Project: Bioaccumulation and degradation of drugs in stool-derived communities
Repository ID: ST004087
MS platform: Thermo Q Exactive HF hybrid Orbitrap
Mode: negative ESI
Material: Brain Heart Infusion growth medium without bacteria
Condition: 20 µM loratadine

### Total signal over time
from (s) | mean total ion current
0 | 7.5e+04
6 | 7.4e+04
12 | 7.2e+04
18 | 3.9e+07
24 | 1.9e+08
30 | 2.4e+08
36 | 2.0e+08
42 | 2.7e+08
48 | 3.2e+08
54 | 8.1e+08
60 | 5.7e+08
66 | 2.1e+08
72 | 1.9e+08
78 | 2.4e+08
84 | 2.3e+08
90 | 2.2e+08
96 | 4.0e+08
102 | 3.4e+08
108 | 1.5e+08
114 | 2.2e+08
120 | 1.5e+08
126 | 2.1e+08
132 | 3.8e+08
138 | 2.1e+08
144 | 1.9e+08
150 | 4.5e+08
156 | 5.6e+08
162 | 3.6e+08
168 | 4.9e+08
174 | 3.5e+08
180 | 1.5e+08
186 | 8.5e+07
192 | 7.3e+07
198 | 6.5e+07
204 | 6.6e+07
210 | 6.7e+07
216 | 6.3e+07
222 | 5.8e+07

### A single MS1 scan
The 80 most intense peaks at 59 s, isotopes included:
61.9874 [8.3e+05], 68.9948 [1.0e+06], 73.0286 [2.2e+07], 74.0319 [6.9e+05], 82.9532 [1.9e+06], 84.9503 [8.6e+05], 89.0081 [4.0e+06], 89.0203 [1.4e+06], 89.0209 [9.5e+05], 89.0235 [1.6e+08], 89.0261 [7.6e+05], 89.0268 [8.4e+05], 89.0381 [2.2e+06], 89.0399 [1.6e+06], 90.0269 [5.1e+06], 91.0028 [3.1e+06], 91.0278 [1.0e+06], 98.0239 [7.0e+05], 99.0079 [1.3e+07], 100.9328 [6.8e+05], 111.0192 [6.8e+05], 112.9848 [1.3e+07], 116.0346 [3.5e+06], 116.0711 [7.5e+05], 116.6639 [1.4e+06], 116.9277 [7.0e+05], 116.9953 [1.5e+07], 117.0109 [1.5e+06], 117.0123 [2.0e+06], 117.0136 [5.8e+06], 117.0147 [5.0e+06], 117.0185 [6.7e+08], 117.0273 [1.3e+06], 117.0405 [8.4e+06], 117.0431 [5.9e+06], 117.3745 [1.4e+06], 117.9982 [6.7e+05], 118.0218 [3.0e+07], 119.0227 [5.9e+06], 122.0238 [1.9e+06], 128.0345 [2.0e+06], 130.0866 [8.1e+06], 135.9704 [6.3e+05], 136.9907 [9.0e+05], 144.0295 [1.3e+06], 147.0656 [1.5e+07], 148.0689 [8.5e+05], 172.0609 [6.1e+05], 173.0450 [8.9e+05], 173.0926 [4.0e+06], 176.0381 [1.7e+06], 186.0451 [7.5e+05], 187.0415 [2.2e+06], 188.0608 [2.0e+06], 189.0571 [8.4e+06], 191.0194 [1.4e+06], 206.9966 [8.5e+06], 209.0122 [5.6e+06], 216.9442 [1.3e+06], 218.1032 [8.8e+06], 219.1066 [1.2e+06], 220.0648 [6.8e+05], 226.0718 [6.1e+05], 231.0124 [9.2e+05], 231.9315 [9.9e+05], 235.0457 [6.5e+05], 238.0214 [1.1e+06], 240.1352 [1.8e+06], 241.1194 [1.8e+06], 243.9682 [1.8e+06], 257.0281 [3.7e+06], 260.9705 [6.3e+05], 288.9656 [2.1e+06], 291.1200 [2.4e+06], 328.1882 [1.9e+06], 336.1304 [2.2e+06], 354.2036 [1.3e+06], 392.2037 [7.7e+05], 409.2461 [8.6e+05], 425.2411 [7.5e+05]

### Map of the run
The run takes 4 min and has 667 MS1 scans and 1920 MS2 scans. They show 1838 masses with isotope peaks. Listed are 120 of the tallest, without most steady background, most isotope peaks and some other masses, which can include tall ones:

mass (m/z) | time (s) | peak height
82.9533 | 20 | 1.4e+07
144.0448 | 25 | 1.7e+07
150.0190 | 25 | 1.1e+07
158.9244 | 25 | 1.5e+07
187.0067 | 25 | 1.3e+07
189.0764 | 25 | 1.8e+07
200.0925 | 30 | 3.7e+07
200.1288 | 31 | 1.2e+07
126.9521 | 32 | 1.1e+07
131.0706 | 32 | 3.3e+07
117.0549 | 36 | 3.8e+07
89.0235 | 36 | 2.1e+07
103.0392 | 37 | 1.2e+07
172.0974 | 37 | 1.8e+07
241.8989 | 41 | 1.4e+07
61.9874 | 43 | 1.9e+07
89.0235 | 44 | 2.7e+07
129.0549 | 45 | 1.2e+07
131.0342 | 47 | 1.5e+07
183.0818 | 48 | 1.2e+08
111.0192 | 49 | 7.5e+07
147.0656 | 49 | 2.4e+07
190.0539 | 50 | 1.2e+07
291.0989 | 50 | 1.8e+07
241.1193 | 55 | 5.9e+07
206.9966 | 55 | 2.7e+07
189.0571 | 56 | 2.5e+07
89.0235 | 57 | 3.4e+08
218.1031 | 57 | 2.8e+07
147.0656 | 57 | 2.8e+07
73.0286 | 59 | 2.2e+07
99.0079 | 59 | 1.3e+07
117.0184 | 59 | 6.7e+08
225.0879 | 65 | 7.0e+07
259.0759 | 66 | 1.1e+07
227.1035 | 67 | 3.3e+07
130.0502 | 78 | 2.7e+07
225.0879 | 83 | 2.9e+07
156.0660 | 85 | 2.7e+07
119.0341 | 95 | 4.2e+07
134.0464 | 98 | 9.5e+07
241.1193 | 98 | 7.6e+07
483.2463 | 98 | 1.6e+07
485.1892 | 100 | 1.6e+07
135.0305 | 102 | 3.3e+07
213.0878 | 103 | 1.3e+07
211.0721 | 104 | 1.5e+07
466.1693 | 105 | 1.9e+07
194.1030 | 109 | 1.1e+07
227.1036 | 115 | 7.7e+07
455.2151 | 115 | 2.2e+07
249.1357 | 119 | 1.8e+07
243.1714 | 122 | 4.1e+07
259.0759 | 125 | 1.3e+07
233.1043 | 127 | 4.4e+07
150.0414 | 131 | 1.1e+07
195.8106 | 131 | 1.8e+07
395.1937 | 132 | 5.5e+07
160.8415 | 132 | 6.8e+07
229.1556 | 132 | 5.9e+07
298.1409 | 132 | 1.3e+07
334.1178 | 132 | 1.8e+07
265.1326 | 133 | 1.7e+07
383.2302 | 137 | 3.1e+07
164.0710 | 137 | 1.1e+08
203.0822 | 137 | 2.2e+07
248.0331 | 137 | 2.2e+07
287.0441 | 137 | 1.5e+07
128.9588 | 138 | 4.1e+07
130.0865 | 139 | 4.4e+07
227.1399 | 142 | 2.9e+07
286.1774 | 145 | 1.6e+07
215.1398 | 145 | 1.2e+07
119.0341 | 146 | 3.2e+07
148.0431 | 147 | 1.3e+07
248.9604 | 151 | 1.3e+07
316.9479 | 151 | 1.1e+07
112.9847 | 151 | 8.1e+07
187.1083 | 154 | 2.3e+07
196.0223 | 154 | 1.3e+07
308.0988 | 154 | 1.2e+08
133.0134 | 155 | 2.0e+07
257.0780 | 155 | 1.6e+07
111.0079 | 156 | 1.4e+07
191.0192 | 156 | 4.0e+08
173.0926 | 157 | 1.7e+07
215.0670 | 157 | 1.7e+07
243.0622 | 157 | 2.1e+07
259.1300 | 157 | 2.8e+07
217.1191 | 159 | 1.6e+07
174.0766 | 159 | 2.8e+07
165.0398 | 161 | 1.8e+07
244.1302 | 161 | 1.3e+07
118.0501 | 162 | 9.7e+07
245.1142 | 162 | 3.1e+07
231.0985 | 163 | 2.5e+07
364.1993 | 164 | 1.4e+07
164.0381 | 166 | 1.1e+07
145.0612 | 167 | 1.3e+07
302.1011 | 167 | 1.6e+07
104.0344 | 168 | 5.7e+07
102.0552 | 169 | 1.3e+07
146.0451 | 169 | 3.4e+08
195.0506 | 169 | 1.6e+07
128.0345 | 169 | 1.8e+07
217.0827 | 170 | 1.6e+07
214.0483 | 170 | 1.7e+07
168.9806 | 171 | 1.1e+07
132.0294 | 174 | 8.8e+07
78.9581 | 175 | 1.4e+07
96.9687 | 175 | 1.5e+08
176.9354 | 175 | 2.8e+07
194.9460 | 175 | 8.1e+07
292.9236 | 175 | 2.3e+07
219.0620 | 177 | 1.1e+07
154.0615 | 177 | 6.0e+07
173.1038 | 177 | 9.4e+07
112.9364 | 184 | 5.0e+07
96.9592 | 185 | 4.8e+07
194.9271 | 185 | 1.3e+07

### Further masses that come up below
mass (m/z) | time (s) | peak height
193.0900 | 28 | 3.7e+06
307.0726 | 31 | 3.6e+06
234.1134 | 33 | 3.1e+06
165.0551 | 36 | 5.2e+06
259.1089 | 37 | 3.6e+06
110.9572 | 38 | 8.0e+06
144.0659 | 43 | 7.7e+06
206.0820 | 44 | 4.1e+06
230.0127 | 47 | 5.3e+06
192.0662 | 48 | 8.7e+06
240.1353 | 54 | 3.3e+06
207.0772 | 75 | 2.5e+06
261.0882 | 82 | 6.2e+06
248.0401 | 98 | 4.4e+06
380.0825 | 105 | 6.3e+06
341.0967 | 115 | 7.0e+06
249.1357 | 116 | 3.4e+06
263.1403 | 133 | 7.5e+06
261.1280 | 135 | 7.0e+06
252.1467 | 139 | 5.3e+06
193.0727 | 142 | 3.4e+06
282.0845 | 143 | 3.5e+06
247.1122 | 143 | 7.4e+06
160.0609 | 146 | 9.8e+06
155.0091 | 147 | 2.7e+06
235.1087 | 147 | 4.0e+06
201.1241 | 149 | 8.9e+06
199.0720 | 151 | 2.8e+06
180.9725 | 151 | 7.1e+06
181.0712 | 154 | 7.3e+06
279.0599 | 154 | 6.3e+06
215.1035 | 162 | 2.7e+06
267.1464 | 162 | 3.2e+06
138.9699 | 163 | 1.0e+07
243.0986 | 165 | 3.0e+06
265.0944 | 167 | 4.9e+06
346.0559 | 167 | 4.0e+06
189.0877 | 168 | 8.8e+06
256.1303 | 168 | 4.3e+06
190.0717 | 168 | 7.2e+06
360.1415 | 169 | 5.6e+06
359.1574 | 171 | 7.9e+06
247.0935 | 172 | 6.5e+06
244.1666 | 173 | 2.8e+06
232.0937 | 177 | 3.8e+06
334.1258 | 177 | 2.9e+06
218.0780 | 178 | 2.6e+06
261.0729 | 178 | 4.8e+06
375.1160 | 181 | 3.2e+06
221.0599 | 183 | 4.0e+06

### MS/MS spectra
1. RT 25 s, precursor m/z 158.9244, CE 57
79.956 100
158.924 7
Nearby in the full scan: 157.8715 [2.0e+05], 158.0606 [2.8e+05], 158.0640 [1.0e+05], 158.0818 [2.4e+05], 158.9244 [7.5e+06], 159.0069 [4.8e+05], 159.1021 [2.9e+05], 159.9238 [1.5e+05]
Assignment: [M-H]- of CH4O3S3, probably (sulfodisulfanyl)methane, CSSS(=O)(=O)O. Confidence 0.74.
Candidates for CH4O3S3 [M-H]-, with the chance of each:
(sulfodisulfanyl)methane, CSSS(=O)(=O)O 74%
none of these 26%

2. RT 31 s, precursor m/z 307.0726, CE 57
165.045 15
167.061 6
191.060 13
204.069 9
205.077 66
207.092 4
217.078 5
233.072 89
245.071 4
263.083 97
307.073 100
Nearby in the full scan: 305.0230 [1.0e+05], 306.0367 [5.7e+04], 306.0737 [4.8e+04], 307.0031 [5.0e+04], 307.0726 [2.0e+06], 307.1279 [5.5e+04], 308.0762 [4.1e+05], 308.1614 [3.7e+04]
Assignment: [M-H]- of C17H12N2O4, probably Flazin, O=C(O)c1cc2c([nH]c3ccccc32)c(-c2ccc(CO)o2)n1. Confidence 0.75. Class: Harmala alkaloids.
Candidates for C17H12N2O4 [M-H]-, with the chance of each:
Flazin, O=C(O)c1cc2c([nH]c3ccccc32)c(-c2ccc(CO)o2)n1 75%
none of these 25%
Peak formulas, by exact mass:
167.061 C11H7N2-
191.060 C13H7N2-
205.077 C14H9N2-
207.092 C14H11N2- (loss of C3O4)
233.072 C15H9N2O- (loss of C2H2O3)
245.071 C16H9N2O- (loss of CH2O3)
263.083 C16H11N2O2- (loss of CO2)
307.073 C17H11N2O4- precursor

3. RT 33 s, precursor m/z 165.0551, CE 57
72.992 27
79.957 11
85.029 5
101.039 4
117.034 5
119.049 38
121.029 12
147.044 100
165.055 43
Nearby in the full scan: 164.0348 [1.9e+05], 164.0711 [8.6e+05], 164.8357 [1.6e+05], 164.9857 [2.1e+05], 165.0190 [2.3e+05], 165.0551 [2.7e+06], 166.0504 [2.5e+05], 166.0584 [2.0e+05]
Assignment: Neutral formula C9H10O3 ([M-H]-); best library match 3-phenyllactic acid, SMILES O=C(O)C(O)Cc1ccccc1. Alternative with the same formula: Tropic acid (O=C(O)C(CO)c1ccccc1). Class: Phenylpropanoids and polyketides > Phenylpropanoic acids.
Peak formulas, by exact mass:
72.992 C2HO3- (loss of C7H8)
101.039 C8H5- (loss of CH2O2 + H2O)
117.034 C8H5O- (loss of CH4O2)
119.049 C8H7O- (loss of CH2O2)
147.044 C9H7O2- (loss of H2O)
165.055 C9H9O3- precursor

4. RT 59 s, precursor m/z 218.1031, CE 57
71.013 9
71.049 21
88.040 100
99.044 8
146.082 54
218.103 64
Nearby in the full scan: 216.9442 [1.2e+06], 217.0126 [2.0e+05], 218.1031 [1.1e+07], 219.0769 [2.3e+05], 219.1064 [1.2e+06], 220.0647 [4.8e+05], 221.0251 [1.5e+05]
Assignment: [M-H]-, C9H17NO5, CC(C)(CO)C(O)C(=O)NCCC(=O)O, pantothenic acid [level 2]. Belongs to Organic oxygen compounds > Organooxygen compounds.
Peak formulas, by exact mass:
71.013 C3H3O2-
71.049 C4H7O-
88.040 C3H6NO2-
99.044 C5H7O2-
146.082 C6H12NO3- (loss of C3H4O2)
218.103 C9H16NO5- precursor

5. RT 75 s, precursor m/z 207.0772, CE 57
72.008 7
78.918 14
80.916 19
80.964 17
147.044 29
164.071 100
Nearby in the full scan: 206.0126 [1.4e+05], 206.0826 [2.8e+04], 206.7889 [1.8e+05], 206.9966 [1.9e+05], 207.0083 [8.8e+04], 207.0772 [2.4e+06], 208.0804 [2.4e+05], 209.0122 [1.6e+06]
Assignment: [M-H]- of C10H12N2O3, probably N-carbamoylphenylalanine, NC(=O)NC(Cc1ccccc1)C(=O)O. Confidence 0.77. Class: Carboxylic acids and derivatives.
Candidates for C10H12N2O3 [M-H]-, with the chance of each:
N-carbamoylphenylalanine, NC(=O)NC(Cc1ccccc1)C(=O)O 77%
none of these 23%
Peak formulas, by exact mass:
72.008 C2H2NO2-
147.044 C9H7O2- (loss of CH4N2O)
164.071 C9H10NO2- (loss of HNCO)

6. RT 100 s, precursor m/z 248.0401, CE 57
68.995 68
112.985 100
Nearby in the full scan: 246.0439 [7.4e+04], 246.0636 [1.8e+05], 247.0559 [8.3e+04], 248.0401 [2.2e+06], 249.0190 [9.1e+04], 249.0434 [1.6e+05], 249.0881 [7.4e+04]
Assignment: [M+CF3COO]- of C5H5N5, probably Adenine, Nc1nc[nH]c2ncnc1-2. This ion alone may not settle the call. Confidence 0.88.
Peak formulas, by exact mass:
68.995 CF3-
112.985 C2F3O2-

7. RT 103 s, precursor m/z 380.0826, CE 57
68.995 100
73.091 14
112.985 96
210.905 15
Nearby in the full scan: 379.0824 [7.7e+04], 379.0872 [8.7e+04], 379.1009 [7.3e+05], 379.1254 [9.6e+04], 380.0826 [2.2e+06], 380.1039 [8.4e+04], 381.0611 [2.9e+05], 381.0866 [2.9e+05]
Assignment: [M+CF3COO]- of C10H13N5O4, probably Adenosine, Nc1ncnc2c1ncn2C1OC(CO)C(O)C1O. This ion alone may not settle the call. Confidence 0.73.
Peak formulas, by exact mass:
68.995 CF3-
112.985 C2F3O2-

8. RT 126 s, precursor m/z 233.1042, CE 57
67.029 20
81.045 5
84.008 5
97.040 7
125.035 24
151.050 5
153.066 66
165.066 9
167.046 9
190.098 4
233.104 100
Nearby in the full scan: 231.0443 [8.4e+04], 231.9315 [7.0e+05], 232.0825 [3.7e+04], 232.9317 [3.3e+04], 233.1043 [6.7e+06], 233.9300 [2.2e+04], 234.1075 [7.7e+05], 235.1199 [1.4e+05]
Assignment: Level 3: C11H14N4O2 | [M-H]- | Cyclo(his-pro) or isomer | O=C1NC(Cc2cnc[nH]2)C(=O)N2CCCC12. (Carboxylic acids and derivatives).
Peak formulas, by exact mass:
67.029 C3H3N2-
81.045 C4H5N2-
84.008 C3H2NO2-
97.040 C4H5N2O-
125.035 C5H5N2O2-
151.050 C7H7N2O2- (loss of C4H6N2)
153.066 C7H9N2O2- (loss of C4H4N2)
165.066 C8H9N2O2- (loss of C3H4N2)
190.098 C10H12N3O- (loss of HNCO)
233.104 C11H13N4O2- precursor

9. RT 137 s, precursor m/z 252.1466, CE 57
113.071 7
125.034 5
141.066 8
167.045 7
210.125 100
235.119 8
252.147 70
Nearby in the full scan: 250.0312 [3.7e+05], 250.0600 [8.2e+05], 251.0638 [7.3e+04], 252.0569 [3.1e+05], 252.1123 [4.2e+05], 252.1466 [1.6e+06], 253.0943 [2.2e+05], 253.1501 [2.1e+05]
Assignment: [M-H]- of C11H19N5O2; a weak lead is Verpacamide A, NC(N)=NCCCC1NC(=O)C2CCCN2C1=O or something close to it. Confidence 0.62. Class: Carboxylic acids and derivatives.
Peak formulas, by exact mass:
113.071 C5H9N2O-
125.034 C5H5N2O2-
141.066 C6H9N2O2-
210.125 C10H16N3O2- (loss of CH2N2)
235.119 C11H15N4O2- (loss of NH3)
252.147 C11H18N5O2- precursor

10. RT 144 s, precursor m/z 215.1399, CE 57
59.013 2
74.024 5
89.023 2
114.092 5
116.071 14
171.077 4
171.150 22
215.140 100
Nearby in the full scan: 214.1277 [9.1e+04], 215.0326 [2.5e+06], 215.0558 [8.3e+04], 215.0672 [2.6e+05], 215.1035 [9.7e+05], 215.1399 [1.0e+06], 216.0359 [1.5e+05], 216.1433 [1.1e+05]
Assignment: [M-H]- of C10H20N2O3; a weak lead is Valylvaline, CC(C)C(N)C(=O)NC(C(=O)O)C(C)C or something close to it. Confidence 0.54. Class: Carboxylic acids and derivatives. The spectrum may be mixed.
Peak formulas, by exact mass:
59.013 C2H3O2-
74.024 C2H4NO2-
89.023 C3H5O3-
114.092 C6H12NO-
116.071 C5H10NO2- (loss of C5H9NO)
171.077 C7H11N2O3- (loss of C3H8)
171.150 C9H19N2O- (loss of CO2)
215.140 C10H19N2O3- precursor

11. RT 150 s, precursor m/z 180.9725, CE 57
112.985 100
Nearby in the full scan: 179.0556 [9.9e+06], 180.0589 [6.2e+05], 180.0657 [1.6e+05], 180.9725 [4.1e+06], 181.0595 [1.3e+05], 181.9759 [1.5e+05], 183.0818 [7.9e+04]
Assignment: [M-H+HCOONa]- of C2HF3O2, probably Trifluoroacetic acid, O=C(O)C(F)(F)F. Confidence 0.77. Class: Carboxylic acids and derivatives. This ion alone may not settle the call.
Peak formulas, by exact mass:
112.985 C2F3O2- (loss of CHNaO2)

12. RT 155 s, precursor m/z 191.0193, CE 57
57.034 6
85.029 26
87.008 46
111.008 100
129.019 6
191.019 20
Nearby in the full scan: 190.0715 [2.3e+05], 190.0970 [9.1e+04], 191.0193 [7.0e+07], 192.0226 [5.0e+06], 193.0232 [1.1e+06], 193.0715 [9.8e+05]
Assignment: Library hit: Citric acid; C6H8O7; [M-H]-; C(C(=O)O)C(O)(CC(=O)O)C(=O)O. (Organic acids and derivatives / Carboxylic acids and derivatives).
Peak formulas, by exact mass:
57.034 C3H5O-
85.029 C4H5O2-
87.008 C3H3O3-
111.008 C5H3O3- (loss of CH4O4)
129.019 C5H5O4- (loss of CH2O3)
191.019 C6H7O7- precursor

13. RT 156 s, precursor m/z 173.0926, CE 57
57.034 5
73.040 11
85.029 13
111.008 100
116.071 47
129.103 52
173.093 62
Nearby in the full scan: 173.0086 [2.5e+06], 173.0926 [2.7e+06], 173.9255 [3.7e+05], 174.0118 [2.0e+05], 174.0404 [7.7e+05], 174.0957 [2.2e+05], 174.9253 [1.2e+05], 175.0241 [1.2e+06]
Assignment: [M-H]- of C7H14N2O3; a weak lead is Gly-Val, CC(C)C(NC(=O)CN)C(=O)O or something close to it. Confidence 0.69. Class: Carboxylic acids and derivatives.
Peak formulas, by exact mass:
57.034 C3H5O-
73.040 C2H5N2O-
85.029 C4H5O2- (loss of C3H8N2O)
116.071 C5H10NO2- (loss of C2H3NO)
129.103 C6H13N2O- (loss of CO2)
173.093 C7H13N2O3- precursor

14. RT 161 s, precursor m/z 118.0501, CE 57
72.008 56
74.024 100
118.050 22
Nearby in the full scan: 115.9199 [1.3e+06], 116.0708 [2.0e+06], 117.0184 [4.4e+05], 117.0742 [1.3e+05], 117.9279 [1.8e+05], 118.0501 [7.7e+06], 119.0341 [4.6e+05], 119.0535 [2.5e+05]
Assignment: Best structure, with high confidence: threonine, CC(O)C(N)C(=O)O (C4H9NO3, [M-H]-). Confidence 0.93. Class: Carboxylic acids and derivatives.
Candidates for C4H9NO3 [M-H]-, with the chance of each:
threonine, CC(O)C(N)C(=O)O 93%
none of these 7%
Peak formulas, by exact mass:
72.008 C2H2NO2- (loss of C2H6O)
74.024 C2H4NO2- glycinate
118.050 C4H8NO3- precursor

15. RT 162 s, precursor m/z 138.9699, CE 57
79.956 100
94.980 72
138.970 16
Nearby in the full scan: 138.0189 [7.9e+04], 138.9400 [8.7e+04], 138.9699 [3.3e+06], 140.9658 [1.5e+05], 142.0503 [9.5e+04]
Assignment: [M-H]- of C2H4O5S, probably Sulfoacetic acid, O=C(O)CS(=O)(=O)O. Confidence 0.80. Class: Organic sulfonic acids and derivatives.
Candidates for C2H4O5S [M-H]-, with the chance of each:
Sulfoacetic acid, O=C(O)CS(=O)(=O)O 80%
none of these 20%
Peak formulas, by exact mass:
94.980 CH3O3S- (loss of CO2)
138.970 C2H3O5S- precursor

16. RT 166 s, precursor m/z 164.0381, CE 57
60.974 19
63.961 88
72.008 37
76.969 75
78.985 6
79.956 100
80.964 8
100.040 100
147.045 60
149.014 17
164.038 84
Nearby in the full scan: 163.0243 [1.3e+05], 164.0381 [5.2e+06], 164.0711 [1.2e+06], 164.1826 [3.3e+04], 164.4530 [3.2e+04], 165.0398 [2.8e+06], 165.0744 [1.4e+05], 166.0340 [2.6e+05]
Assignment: Level 2: Methionine sulfoxide | C5H11NO3S | [M-H]- | CS(=O)CCC(N)C(=O)O. Class: Organic acids and derivatives / Carboxylic acids and derivatives.
Peak formulas, by exact mass:
60.974 CHOS-
72.008 C2H2NO2- (loss of C3H8OS)
76.969 CHO2S- (loss of C4H9NO)
78.985 CH3O2S- (loss of C4H7NO)
80.964 HO3S- (loss of C5H9N)
100.040 C4H6NO2- (loss of CH4OS)
164.038 C5H10NO3S- precursor

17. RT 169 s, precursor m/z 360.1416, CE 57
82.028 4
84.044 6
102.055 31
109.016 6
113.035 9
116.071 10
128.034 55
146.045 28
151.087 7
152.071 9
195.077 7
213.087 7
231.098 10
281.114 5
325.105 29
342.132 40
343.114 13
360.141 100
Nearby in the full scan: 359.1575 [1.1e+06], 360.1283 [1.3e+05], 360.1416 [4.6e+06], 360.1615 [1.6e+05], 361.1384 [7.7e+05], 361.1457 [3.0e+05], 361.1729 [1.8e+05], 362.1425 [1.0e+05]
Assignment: [M-H]- of C14H23N3O8; probably Asp-Val-Glu, CC(C)C(NC(=O)C(N)CC(=O)O)C(=O)NC(CCC(=O)O)C(=O)O or a near isomer. Confidence 0.70. Class: Polypeptides.
Peak formulas, by exact mass:
82.028 C4H4NO-
84.044 C4H6NO-
102.055 C4H8NO2-
113.035 C4H5N2O2-
116.071 C5H10NO2-
128.034 C5H6NO3-
146.045 C5H8NO4-
151.087 C8H11N2O-
152.071 C8H10NO2-
195.077 C9H11N2O3-
213.087 C9H13N2O4-
231.098 C9H15N2O5-
281.114 C13H17N2O5- (loss of CH5NO3)
325.105 C14H17N2O7- (loss of H2O + NH3)
343.114 C14H19N2O8- (loss of NH3)
360.141 C14H22N3O8- precursor

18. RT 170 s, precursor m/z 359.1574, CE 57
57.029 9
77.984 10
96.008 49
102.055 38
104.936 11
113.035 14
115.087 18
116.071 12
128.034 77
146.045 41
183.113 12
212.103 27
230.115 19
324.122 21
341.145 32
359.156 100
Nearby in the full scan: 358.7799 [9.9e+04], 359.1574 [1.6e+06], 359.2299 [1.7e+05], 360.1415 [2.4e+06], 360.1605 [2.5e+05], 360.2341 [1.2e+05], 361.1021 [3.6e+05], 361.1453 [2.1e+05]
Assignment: [M-H]- of C14H24N4O7; a weak lead is Val-Asn-Glu, CC(C)C(N)C(=O)NC(CC(N)=O)C(=O)NC(CCC(=O)O)C(=O)O or something close to it. Confidence 0.54. Class: Polypeptides.
Peak formulas, by exact mass:
96.008 C4H2NO2-
102.055 C4H8NO2-
113.035 C4H5N2O2-
115.087 C5H11N2O-
116.071 C5H10NO2-
128.034 C5H6NO3-
146.045 C5H8NO4-
183.113 C9H15N2O2-
212.103 C9H14N3O3-
341.145 C14H21N4O6- (loss of H2O)
359.156 C14H23N4O7- precursor

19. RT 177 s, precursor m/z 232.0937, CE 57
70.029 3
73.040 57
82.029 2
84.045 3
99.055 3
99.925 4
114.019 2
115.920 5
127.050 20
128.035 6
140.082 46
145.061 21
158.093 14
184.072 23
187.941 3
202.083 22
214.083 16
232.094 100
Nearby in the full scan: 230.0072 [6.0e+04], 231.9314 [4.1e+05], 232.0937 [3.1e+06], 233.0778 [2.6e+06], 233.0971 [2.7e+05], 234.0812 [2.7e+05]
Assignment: [M-H]- of C8H15N3O5; a weak lead is Ser-Gln, NC(=O)CCC(NC(=O)C(N)CO)C(=O)O or something close to it. Confidence 0.70. Class: Carboxylic acids and derivatives.
Peak formulas, by exact mass:
70.029 C3H4NO-
73.040 C2H5N2O-
82.029 C4H4NO-
84.045 C4H6NO-
99.055 C4H7N2O-
114.019 C4H4NO3-
127.050 C5H7N2O2-
128.035 C5H6NO3-
140.082 C6H10N3O- (loss of C2H4O4)
145.061 C5H9N2O3- (loss of C3H5NO2)
158.093 C6H12N3O2- (loss of C2H2O3)
184.072 C7H10N3O3- (loss of CH4O2)
202.083 C7H12N3O4- (loss of CH2O)
214.083 C8H12N3O4- (loss of H2O)
232.094 C8H14N3O5- precursor

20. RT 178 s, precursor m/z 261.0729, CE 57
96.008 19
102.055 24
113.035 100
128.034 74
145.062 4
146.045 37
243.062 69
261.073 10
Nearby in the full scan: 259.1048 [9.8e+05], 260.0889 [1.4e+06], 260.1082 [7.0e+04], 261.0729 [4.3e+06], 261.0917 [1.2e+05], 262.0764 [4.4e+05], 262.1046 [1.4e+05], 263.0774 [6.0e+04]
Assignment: [M-H]- of Asp-Glu (C9H14N2O7); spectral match. C(CC(NC(=O)C(N)CC(=O)O)C(=O)O)C(=O)O. Belongs to Organic acids and derivatives / Carboxylic acids and derivatives.
Peak formulas, by exact mass:
96.008 C4H2NO2-
102.055 C4H8NO2-
113.035 C4H5N2O2-
128.034 C5H6NO3-
146.045 C5H8NO4-
243.062 C9H11N2O6- (loss of H2O)
261.073 C9H13N2O7- precursor

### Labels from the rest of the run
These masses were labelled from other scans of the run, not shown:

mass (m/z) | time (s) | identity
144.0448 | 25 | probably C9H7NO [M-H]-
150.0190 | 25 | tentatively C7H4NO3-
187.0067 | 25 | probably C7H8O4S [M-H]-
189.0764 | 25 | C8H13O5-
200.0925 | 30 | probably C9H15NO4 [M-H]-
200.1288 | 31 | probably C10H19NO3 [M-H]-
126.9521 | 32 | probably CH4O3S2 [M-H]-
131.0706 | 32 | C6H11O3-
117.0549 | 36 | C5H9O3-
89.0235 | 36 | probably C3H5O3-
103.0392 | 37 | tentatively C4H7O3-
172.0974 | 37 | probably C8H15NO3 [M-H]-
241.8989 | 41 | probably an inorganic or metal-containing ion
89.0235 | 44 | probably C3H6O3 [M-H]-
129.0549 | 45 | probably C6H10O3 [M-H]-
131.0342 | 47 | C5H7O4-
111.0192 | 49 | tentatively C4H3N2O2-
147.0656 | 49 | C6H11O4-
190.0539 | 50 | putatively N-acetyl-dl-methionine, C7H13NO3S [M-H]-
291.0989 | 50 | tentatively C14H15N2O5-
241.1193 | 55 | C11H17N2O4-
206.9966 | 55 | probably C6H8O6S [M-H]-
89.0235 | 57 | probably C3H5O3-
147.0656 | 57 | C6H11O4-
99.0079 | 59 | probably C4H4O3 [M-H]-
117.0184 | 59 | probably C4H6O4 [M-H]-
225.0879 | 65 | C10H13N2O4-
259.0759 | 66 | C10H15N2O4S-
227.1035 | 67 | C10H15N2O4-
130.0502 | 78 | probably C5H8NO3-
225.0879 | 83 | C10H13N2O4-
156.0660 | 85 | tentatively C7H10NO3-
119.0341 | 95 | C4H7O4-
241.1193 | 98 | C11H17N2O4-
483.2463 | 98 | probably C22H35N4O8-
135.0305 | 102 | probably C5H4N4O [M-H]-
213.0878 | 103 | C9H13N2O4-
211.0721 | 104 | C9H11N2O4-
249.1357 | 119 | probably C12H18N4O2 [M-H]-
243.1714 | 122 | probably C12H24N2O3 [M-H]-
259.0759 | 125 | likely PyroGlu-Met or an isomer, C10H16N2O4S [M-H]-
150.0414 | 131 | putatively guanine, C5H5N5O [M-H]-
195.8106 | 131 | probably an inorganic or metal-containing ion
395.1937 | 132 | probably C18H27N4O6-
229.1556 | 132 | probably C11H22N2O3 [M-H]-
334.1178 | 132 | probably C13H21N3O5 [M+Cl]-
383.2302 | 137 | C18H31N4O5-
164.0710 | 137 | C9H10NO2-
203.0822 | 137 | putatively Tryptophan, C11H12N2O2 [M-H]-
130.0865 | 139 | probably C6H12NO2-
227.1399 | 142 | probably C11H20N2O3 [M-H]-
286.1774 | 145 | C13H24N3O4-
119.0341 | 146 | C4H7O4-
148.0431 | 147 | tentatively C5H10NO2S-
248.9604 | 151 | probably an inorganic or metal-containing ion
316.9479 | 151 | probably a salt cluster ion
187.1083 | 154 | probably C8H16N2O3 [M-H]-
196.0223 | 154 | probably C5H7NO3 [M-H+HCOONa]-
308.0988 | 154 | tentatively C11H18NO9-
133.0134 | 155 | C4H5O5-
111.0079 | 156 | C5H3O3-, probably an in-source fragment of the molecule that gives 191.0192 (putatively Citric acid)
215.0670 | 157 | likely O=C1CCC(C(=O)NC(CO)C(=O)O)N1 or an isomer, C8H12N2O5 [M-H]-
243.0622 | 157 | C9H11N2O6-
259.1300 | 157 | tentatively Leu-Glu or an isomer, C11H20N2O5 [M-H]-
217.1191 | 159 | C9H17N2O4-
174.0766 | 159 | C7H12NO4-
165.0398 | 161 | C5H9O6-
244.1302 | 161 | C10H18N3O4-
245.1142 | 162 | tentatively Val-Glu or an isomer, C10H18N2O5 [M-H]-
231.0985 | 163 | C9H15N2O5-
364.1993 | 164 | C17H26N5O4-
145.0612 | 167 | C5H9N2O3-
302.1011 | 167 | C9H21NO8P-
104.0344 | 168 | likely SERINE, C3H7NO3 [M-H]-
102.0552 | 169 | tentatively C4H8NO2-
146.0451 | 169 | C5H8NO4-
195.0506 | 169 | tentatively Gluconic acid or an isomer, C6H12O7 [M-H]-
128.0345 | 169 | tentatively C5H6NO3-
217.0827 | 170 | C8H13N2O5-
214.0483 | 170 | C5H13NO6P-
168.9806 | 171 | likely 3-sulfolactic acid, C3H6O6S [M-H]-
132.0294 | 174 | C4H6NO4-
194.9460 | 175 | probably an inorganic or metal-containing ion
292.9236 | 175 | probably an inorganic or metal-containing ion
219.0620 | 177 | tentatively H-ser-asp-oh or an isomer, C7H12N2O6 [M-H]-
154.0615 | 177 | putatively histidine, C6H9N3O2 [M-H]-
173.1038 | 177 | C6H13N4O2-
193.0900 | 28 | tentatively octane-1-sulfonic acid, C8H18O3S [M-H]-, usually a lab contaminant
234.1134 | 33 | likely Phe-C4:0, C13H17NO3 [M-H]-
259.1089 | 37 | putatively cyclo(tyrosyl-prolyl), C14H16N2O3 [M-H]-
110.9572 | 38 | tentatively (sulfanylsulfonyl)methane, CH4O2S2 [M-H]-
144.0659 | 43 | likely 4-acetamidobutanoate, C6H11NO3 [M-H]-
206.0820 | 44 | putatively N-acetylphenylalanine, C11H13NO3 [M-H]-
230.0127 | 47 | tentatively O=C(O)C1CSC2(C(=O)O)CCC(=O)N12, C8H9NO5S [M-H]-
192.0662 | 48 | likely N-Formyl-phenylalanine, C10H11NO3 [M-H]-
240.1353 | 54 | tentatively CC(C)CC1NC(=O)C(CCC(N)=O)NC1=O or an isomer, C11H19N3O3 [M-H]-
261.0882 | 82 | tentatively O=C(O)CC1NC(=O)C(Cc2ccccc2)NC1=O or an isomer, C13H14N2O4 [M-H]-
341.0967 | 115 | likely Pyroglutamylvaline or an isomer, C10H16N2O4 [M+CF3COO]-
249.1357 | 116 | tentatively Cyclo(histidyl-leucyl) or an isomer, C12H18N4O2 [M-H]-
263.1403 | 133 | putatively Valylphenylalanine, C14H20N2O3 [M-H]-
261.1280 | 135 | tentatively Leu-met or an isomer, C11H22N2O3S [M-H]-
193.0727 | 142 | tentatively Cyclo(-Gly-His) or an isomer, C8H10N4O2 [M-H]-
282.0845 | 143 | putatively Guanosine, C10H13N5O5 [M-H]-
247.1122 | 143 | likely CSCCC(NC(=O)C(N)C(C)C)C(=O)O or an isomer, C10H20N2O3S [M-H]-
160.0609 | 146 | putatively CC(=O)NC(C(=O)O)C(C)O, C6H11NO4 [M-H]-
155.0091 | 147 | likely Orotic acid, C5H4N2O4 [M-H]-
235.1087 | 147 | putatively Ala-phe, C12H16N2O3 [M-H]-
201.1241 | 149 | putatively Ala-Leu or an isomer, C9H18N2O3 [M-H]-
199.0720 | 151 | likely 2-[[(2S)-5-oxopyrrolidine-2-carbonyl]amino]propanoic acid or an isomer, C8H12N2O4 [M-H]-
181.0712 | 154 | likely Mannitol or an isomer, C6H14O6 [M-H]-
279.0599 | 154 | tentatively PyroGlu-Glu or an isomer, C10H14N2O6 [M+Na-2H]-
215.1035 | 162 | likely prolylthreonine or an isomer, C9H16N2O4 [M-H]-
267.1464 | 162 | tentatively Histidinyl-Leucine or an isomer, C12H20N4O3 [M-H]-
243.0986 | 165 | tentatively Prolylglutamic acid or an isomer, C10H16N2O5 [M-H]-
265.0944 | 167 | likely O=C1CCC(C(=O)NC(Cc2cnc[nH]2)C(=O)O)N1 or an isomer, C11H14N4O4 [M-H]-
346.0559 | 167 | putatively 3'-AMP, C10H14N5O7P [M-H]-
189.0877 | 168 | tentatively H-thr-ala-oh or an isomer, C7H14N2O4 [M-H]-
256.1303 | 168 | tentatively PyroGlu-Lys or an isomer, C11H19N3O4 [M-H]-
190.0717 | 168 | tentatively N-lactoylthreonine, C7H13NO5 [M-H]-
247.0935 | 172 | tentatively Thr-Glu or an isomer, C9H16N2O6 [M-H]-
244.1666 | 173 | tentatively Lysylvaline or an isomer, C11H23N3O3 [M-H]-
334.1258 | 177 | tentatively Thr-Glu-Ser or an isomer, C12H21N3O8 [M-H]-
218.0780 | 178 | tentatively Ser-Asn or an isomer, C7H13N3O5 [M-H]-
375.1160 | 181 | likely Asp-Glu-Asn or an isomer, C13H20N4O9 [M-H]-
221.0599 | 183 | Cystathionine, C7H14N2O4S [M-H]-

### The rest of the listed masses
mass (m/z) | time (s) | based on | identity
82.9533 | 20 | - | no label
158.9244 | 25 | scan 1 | likely (sulfodisulfanyl)methane, CH4O3S3 [M-H]-
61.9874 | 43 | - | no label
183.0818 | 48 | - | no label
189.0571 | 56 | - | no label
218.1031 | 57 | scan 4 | putatively pantothenic acid, C9H17NO5 [M-H]-
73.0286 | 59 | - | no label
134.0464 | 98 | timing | probably [M-H]- of the molecule that gives 248.0401 (likely Adenine)
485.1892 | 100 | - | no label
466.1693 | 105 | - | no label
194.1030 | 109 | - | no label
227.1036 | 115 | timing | probably [M-H]- of the molecule that gives 341.0967 (likely Pyroglutamylvaline or an isomer)
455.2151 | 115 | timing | probably [2M-H]- of the molecule that gives 341.0967 (likely Pyroglutamylvaline or an isomer)
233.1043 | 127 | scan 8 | tentatively Cyclo(his-pro) or an isomer, C11H14N4O2 [M-H]-
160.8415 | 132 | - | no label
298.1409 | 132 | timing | probably [M-H]- of the molecule that gives 334.1178 (C13H21N3O5)
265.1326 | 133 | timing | probably [M+Cl]- of the molecule that gives 229.1556 (C11H22N2O3)
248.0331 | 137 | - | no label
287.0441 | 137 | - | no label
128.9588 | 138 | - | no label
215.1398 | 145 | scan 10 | tentatively Valylvaline or an isomer, C10H20N2O3 [M-H]- (the spectrum may be mixed)
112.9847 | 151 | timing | probably [M-H]- of the molecule that gives 180.9725 (likely Trifluoroacetic acid), usually a lab contaminant
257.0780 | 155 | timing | probably [M-H]- of the molecule that gives 279.0599 (tentatively PyroGlu-Glu or an isomer)
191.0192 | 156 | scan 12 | putatively Citric acid, C6H8O7 [M-H]-
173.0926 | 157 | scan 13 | tentatively Gly-Val or an isomer, C7H14N2O3 [M-H]-
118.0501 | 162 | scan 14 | threonine, C4H9NO3 [M-H]-
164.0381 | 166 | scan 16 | putatively Methionine sulfoxide, C5H11NO3S [M-H]-
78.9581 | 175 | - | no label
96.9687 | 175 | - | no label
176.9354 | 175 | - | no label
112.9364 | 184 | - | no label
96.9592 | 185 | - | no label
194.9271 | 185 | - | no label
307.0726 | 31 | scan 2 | likely Flazin, C17H12N2O4 [M-H]-
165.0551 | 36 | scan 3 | putatively 3-phenyllactic acid or an isomer, C9H10O3 [M-H]-
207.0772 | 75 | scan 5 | likely N-carbamoylphenylalanine, C10H12N2O3 [M-H]-
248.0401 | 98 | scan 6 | likely Adenine, C5H5N5 [M+CF3COO]-
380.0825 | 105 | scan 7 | likely Adenosine, C10H13N5O4 [M+CF3COO]-
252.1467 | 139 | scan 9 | tentatively Verpacamide A or an isomer, C11H19N5O2 [M-H]-
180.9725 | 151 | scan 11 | likely Trifluoroacetic acid, C2HF3O2 [M-H+HCOONa]-, usually a lab contaminant
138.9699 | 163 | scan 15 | likely Sulfoacetic acid, C2H4O5S [M-H]-
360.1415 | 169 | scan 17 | likely Asp-Val-Glu or an isomer, C14H23N3O8 [M-H]-
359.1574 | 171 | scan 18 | tentatively Val-Asn-Glu or an isomer, C14H24N4O7 [M-H]-
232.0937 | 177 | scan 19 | tentatively Ser-Gln or an isomer, C8H15N3O5 [M-H]-
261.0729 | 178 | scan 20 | putatively Asp-Glu, C9H14N2O7 [M-H]-

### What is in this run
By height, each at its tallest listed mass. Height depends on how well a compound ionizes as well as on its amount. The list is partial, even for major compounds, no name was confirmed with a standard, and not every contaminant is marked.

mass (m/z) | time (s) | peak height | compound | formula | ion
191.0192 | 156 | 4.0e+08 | putatively Citric acid | C6H8O7 | [M-H]-
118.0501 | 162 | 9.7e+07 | threonine | C4H9NO3 | [M-H]-
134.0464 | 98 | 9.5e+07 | likely Adenine | C5H5N5 | probably [M-H]-
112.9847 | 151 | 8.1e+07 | likely Trifluoroacetic acid, usually a lab contaminant | C2HF3O2 | probably [M-H]-
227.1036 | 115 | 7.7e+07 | likely Pyroglutamylvaline or an isomer | C10H16N2O4 | probably [M-H]-
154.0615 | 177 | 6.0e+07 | putatively histidine | C6H9N3O2 | [M-H]-
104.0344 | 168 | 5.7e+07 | likely SERINE | C3H7NO3 | [M-H]-
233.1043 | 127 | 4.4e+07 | tentatively Cyclo(his-pro) or an isomer | C11H14N4O2 | [M-H]-
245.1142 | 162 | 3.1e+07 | tentatively Val-Glu or an isomer | C10H18N2O5 | [M-H]-
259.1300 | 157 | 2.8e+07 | tentatively Leu-Glu or an isomer | C11H20N2O5 | [M-H]-
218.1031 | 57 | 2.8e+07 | putatively pantothenic acid | C9H17NO5 | [M-H]-
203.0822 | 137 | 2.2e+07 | putatively Tryptophan | C11H12N2O2 | [M-H]-
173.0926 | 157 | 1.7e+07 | tentatively Gly-Val or an isomer | C7H14N2O3 | [M-H]-
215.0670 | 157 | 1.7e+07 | likely O=C1CCC(C(=O)NC(CO)C(=O)O)N1 or an isomer | C8H12N2O5 | [M-H]-
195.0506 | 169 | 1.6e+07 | tentatively Gluconic acid or an isomer | C6H12O7 | [M-H]-
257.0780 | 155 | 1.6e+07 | tentatively PyroGlu-Glu or an isomer | C10H14N2O6 | probably [M-H]-
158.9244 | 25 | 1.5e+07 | likely (sulfodisulfanyl)methane | CH4O3S3 | [M-H]-
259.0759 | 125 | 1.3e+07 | likely PyroGlu-Met or an isomer | C10H16N2O4S | [M-H]-
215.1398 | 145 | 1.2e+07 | tentatively Valylvaline or an isomer (the spectrum may be mixed) | C10H20N2O3 | [M-H]-
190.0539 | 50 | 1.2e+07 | putatively N-acetyl-dl-methionine | C7H13NO3S | [M-H]-
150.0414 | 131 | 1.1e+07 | putatively guanine | C5H5N5O | [M-H]-
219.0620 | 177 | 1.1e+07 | tentatively H-ser-asp-oh or an isomer | C7H12N2O6 | [M-H]-
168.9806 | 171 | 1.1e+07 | likely 3-sulfolactic acid | C3H6O6S | [M-H]-
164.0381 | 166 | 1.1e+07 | putatively Methionine sulfoxide | C5H11NO3S | [M-H]-
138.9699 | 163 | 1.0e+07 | likely Sulfoacetic acid | C2H4O5S | [M-H]-
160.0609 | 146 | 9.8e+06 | putatively CC(=O)NC(C(=O)O)C(C)O | C6H11NO4 | [M-H]-
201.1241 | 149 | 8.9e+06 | putatively Ala-Leu or an isomer | C9H18N2O3 | [M-H]-
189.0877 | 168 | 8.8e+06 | tentatively H-thr-ala-oh or an isomer | C7H14N2O4 | [M-H]-
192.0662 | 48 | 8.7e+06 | likely N-Formyl-phenylalanine | C10H11NO3 | [M-H]-
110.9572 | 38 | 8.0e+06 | tentatively (sulfanylsulfonyl)methane | CH4O2S2 | [M-H]-
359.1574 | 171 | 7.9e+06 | tentatively Val-Asn-Glu or an isomer | C14H24N4O7 | [M-H]-
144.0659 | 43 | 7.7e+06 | likely 4-acetamidobutanoate | C6H11NO3 | [M-H]-
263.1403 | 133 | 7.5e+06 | putatively Valylphenylalanine | C14H20N2O3 | [M-H]-
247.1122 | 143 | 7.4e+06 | likely CSCCC(NC(=O)C(N)C(C)C)C(=O)O or an isomer | C10H20N2O3S | [M-H]-
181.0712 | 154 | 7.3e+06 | likely Mannitol or an isomer | C6H14O6 | [M-H]-
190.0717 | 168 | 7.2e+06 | tentatively N-lactoylthreonine | C7H13NO5 | [M-H]-
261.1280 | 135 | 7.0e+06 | tentatively Leu-met or an isomer | C11H22N2O3S | [M-H]-
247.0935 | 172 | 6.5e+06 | tentatively Thr-Glu or an isomer | C9H16N2O6 | [M-H]-
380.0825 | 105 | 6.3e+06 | likely Adenosine | C10H13N5O4 | [M+CF3COO]-
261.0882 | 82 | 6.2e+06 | tentatively O=C(O)CC1NC(=O)C(Cc2ccccc2)NC1=O or an isomer | C13H14N2O4 | [M-H]-
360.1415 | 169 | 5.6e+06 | likely Asp-Val-Glu or an isomer | C14H23N3O8 | [M-H]-
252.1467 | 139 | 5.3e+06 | tentatively Verpacamide A or an isomer | C11H19N5O2 | [M-H]-
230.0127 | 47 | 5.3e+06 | tentatively O=C(O)C1CSC2(C(=O)O)CCC(=O)N12 | C8H9NO5S | [M-H]-
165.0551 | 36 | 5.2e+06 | putatively 3-phenyllactic acid or an isomer | C9H10O3 | [M-H]-
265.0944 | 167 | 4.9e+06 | likely O=C1CCC(C(=O)NC(Cc2cnc[nH]2)C(=O)O)N1 or an isomer | C11H14N4O4 | [M-H]-
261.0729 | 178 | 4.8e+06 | putatively Asp-Glu | C9H14N2O7 | [M-H]-
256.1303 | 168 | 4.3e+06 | tentatively PyroGlu-Lys or an isomer | C11H19N3O4 | [M-H]-
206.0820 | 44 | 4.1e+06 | putatively N-acetylphenylalanine | C11H13NO3 | [M-H]-
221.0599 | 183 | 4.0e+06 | Cystathionine | C7H14N2O4S | [M-H]-
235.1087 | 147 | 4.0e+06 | putatively Ala-phe | C12H16N2O3 | [M-H]-
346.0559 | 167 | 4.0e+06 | putatively 3'-AMP | C10H14N5O7P | [M-H]-
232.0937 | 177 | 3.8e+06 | tentatively Ser-Gln or an isomer | C8H15N3O5 | [M-H]-
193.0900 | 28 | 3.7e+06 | tentatively octane-1-sulfonic acid, usually a lab contaminant | C8H18O3S | [M-H]-
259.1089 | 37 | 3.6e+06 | putatively cyclo(tyrosyl-prolyl) | C14H16N2O3 | [M-H]-
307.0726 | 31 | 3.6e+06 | likely Flazin | C17H12N2O4 | [M-H]-
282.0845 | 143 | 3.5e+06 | putatively Guanosine | C10H13N5O5 | [M-H]-
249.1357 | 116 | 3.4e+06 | tentatively Cyclo(histidyl-leucyl) or an isomer | C12H18N4O2 | [M-H]-
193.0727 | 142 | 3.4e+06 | tentatively Cyclo(-Gly-His) or an isomer | C8H10N4O2 | [M-H]-
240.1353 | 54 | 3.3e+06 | tentatively CC(C)CC1NC(=O)C(CCC(N)=O)NC1=O or an isomer | C11H19N3O3 | [M-H]-
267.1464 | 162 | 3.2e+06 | tentatively Histidinyl-Leucine or an isomer | C12H20N4O3 | [M-H]-
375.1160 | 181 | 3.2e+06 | likely Asp-Glu-Asn or an isomer | C13H20N4O9 | [M-H]-
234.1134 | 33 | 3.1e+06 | likely Phe-C4:0 | C13H17NO3 | [M-H]-
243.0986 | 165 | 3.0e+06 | tentatively Prolylglutamic acid or an isomer | C10H16N2O5 | [M-H]-
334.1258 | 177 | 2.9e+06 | tentatively Thr-Glu-Ser or an isomer | C12H21N3O8 | [M-H]-
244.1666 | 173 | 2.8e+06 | tentatively Lysylvaline or an isomer | C11H23N3O3 | [M-H]-
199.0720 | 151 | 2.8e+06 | likely 2-[[(2S)-5-oxopyrrolidine-2-carbonyl]amino]propanoic acid or an isomer | C8H12N2O4 | [M-H]-
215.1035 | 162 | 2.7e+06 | likely prolylthreonine or an isomer | C9H16N2O4 | [M-H]-
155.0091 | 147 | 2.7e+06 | likely Orotic acid | C5H4N2O4 | [M-H]-
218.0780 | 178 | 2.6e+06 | tentatively Ser-Asn or an isomer | C7H13N3O5 | [M-H]-
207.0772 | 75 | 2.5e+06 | likely N-carbamoylphenylalanine | C10H12N2O3 | [M-H]-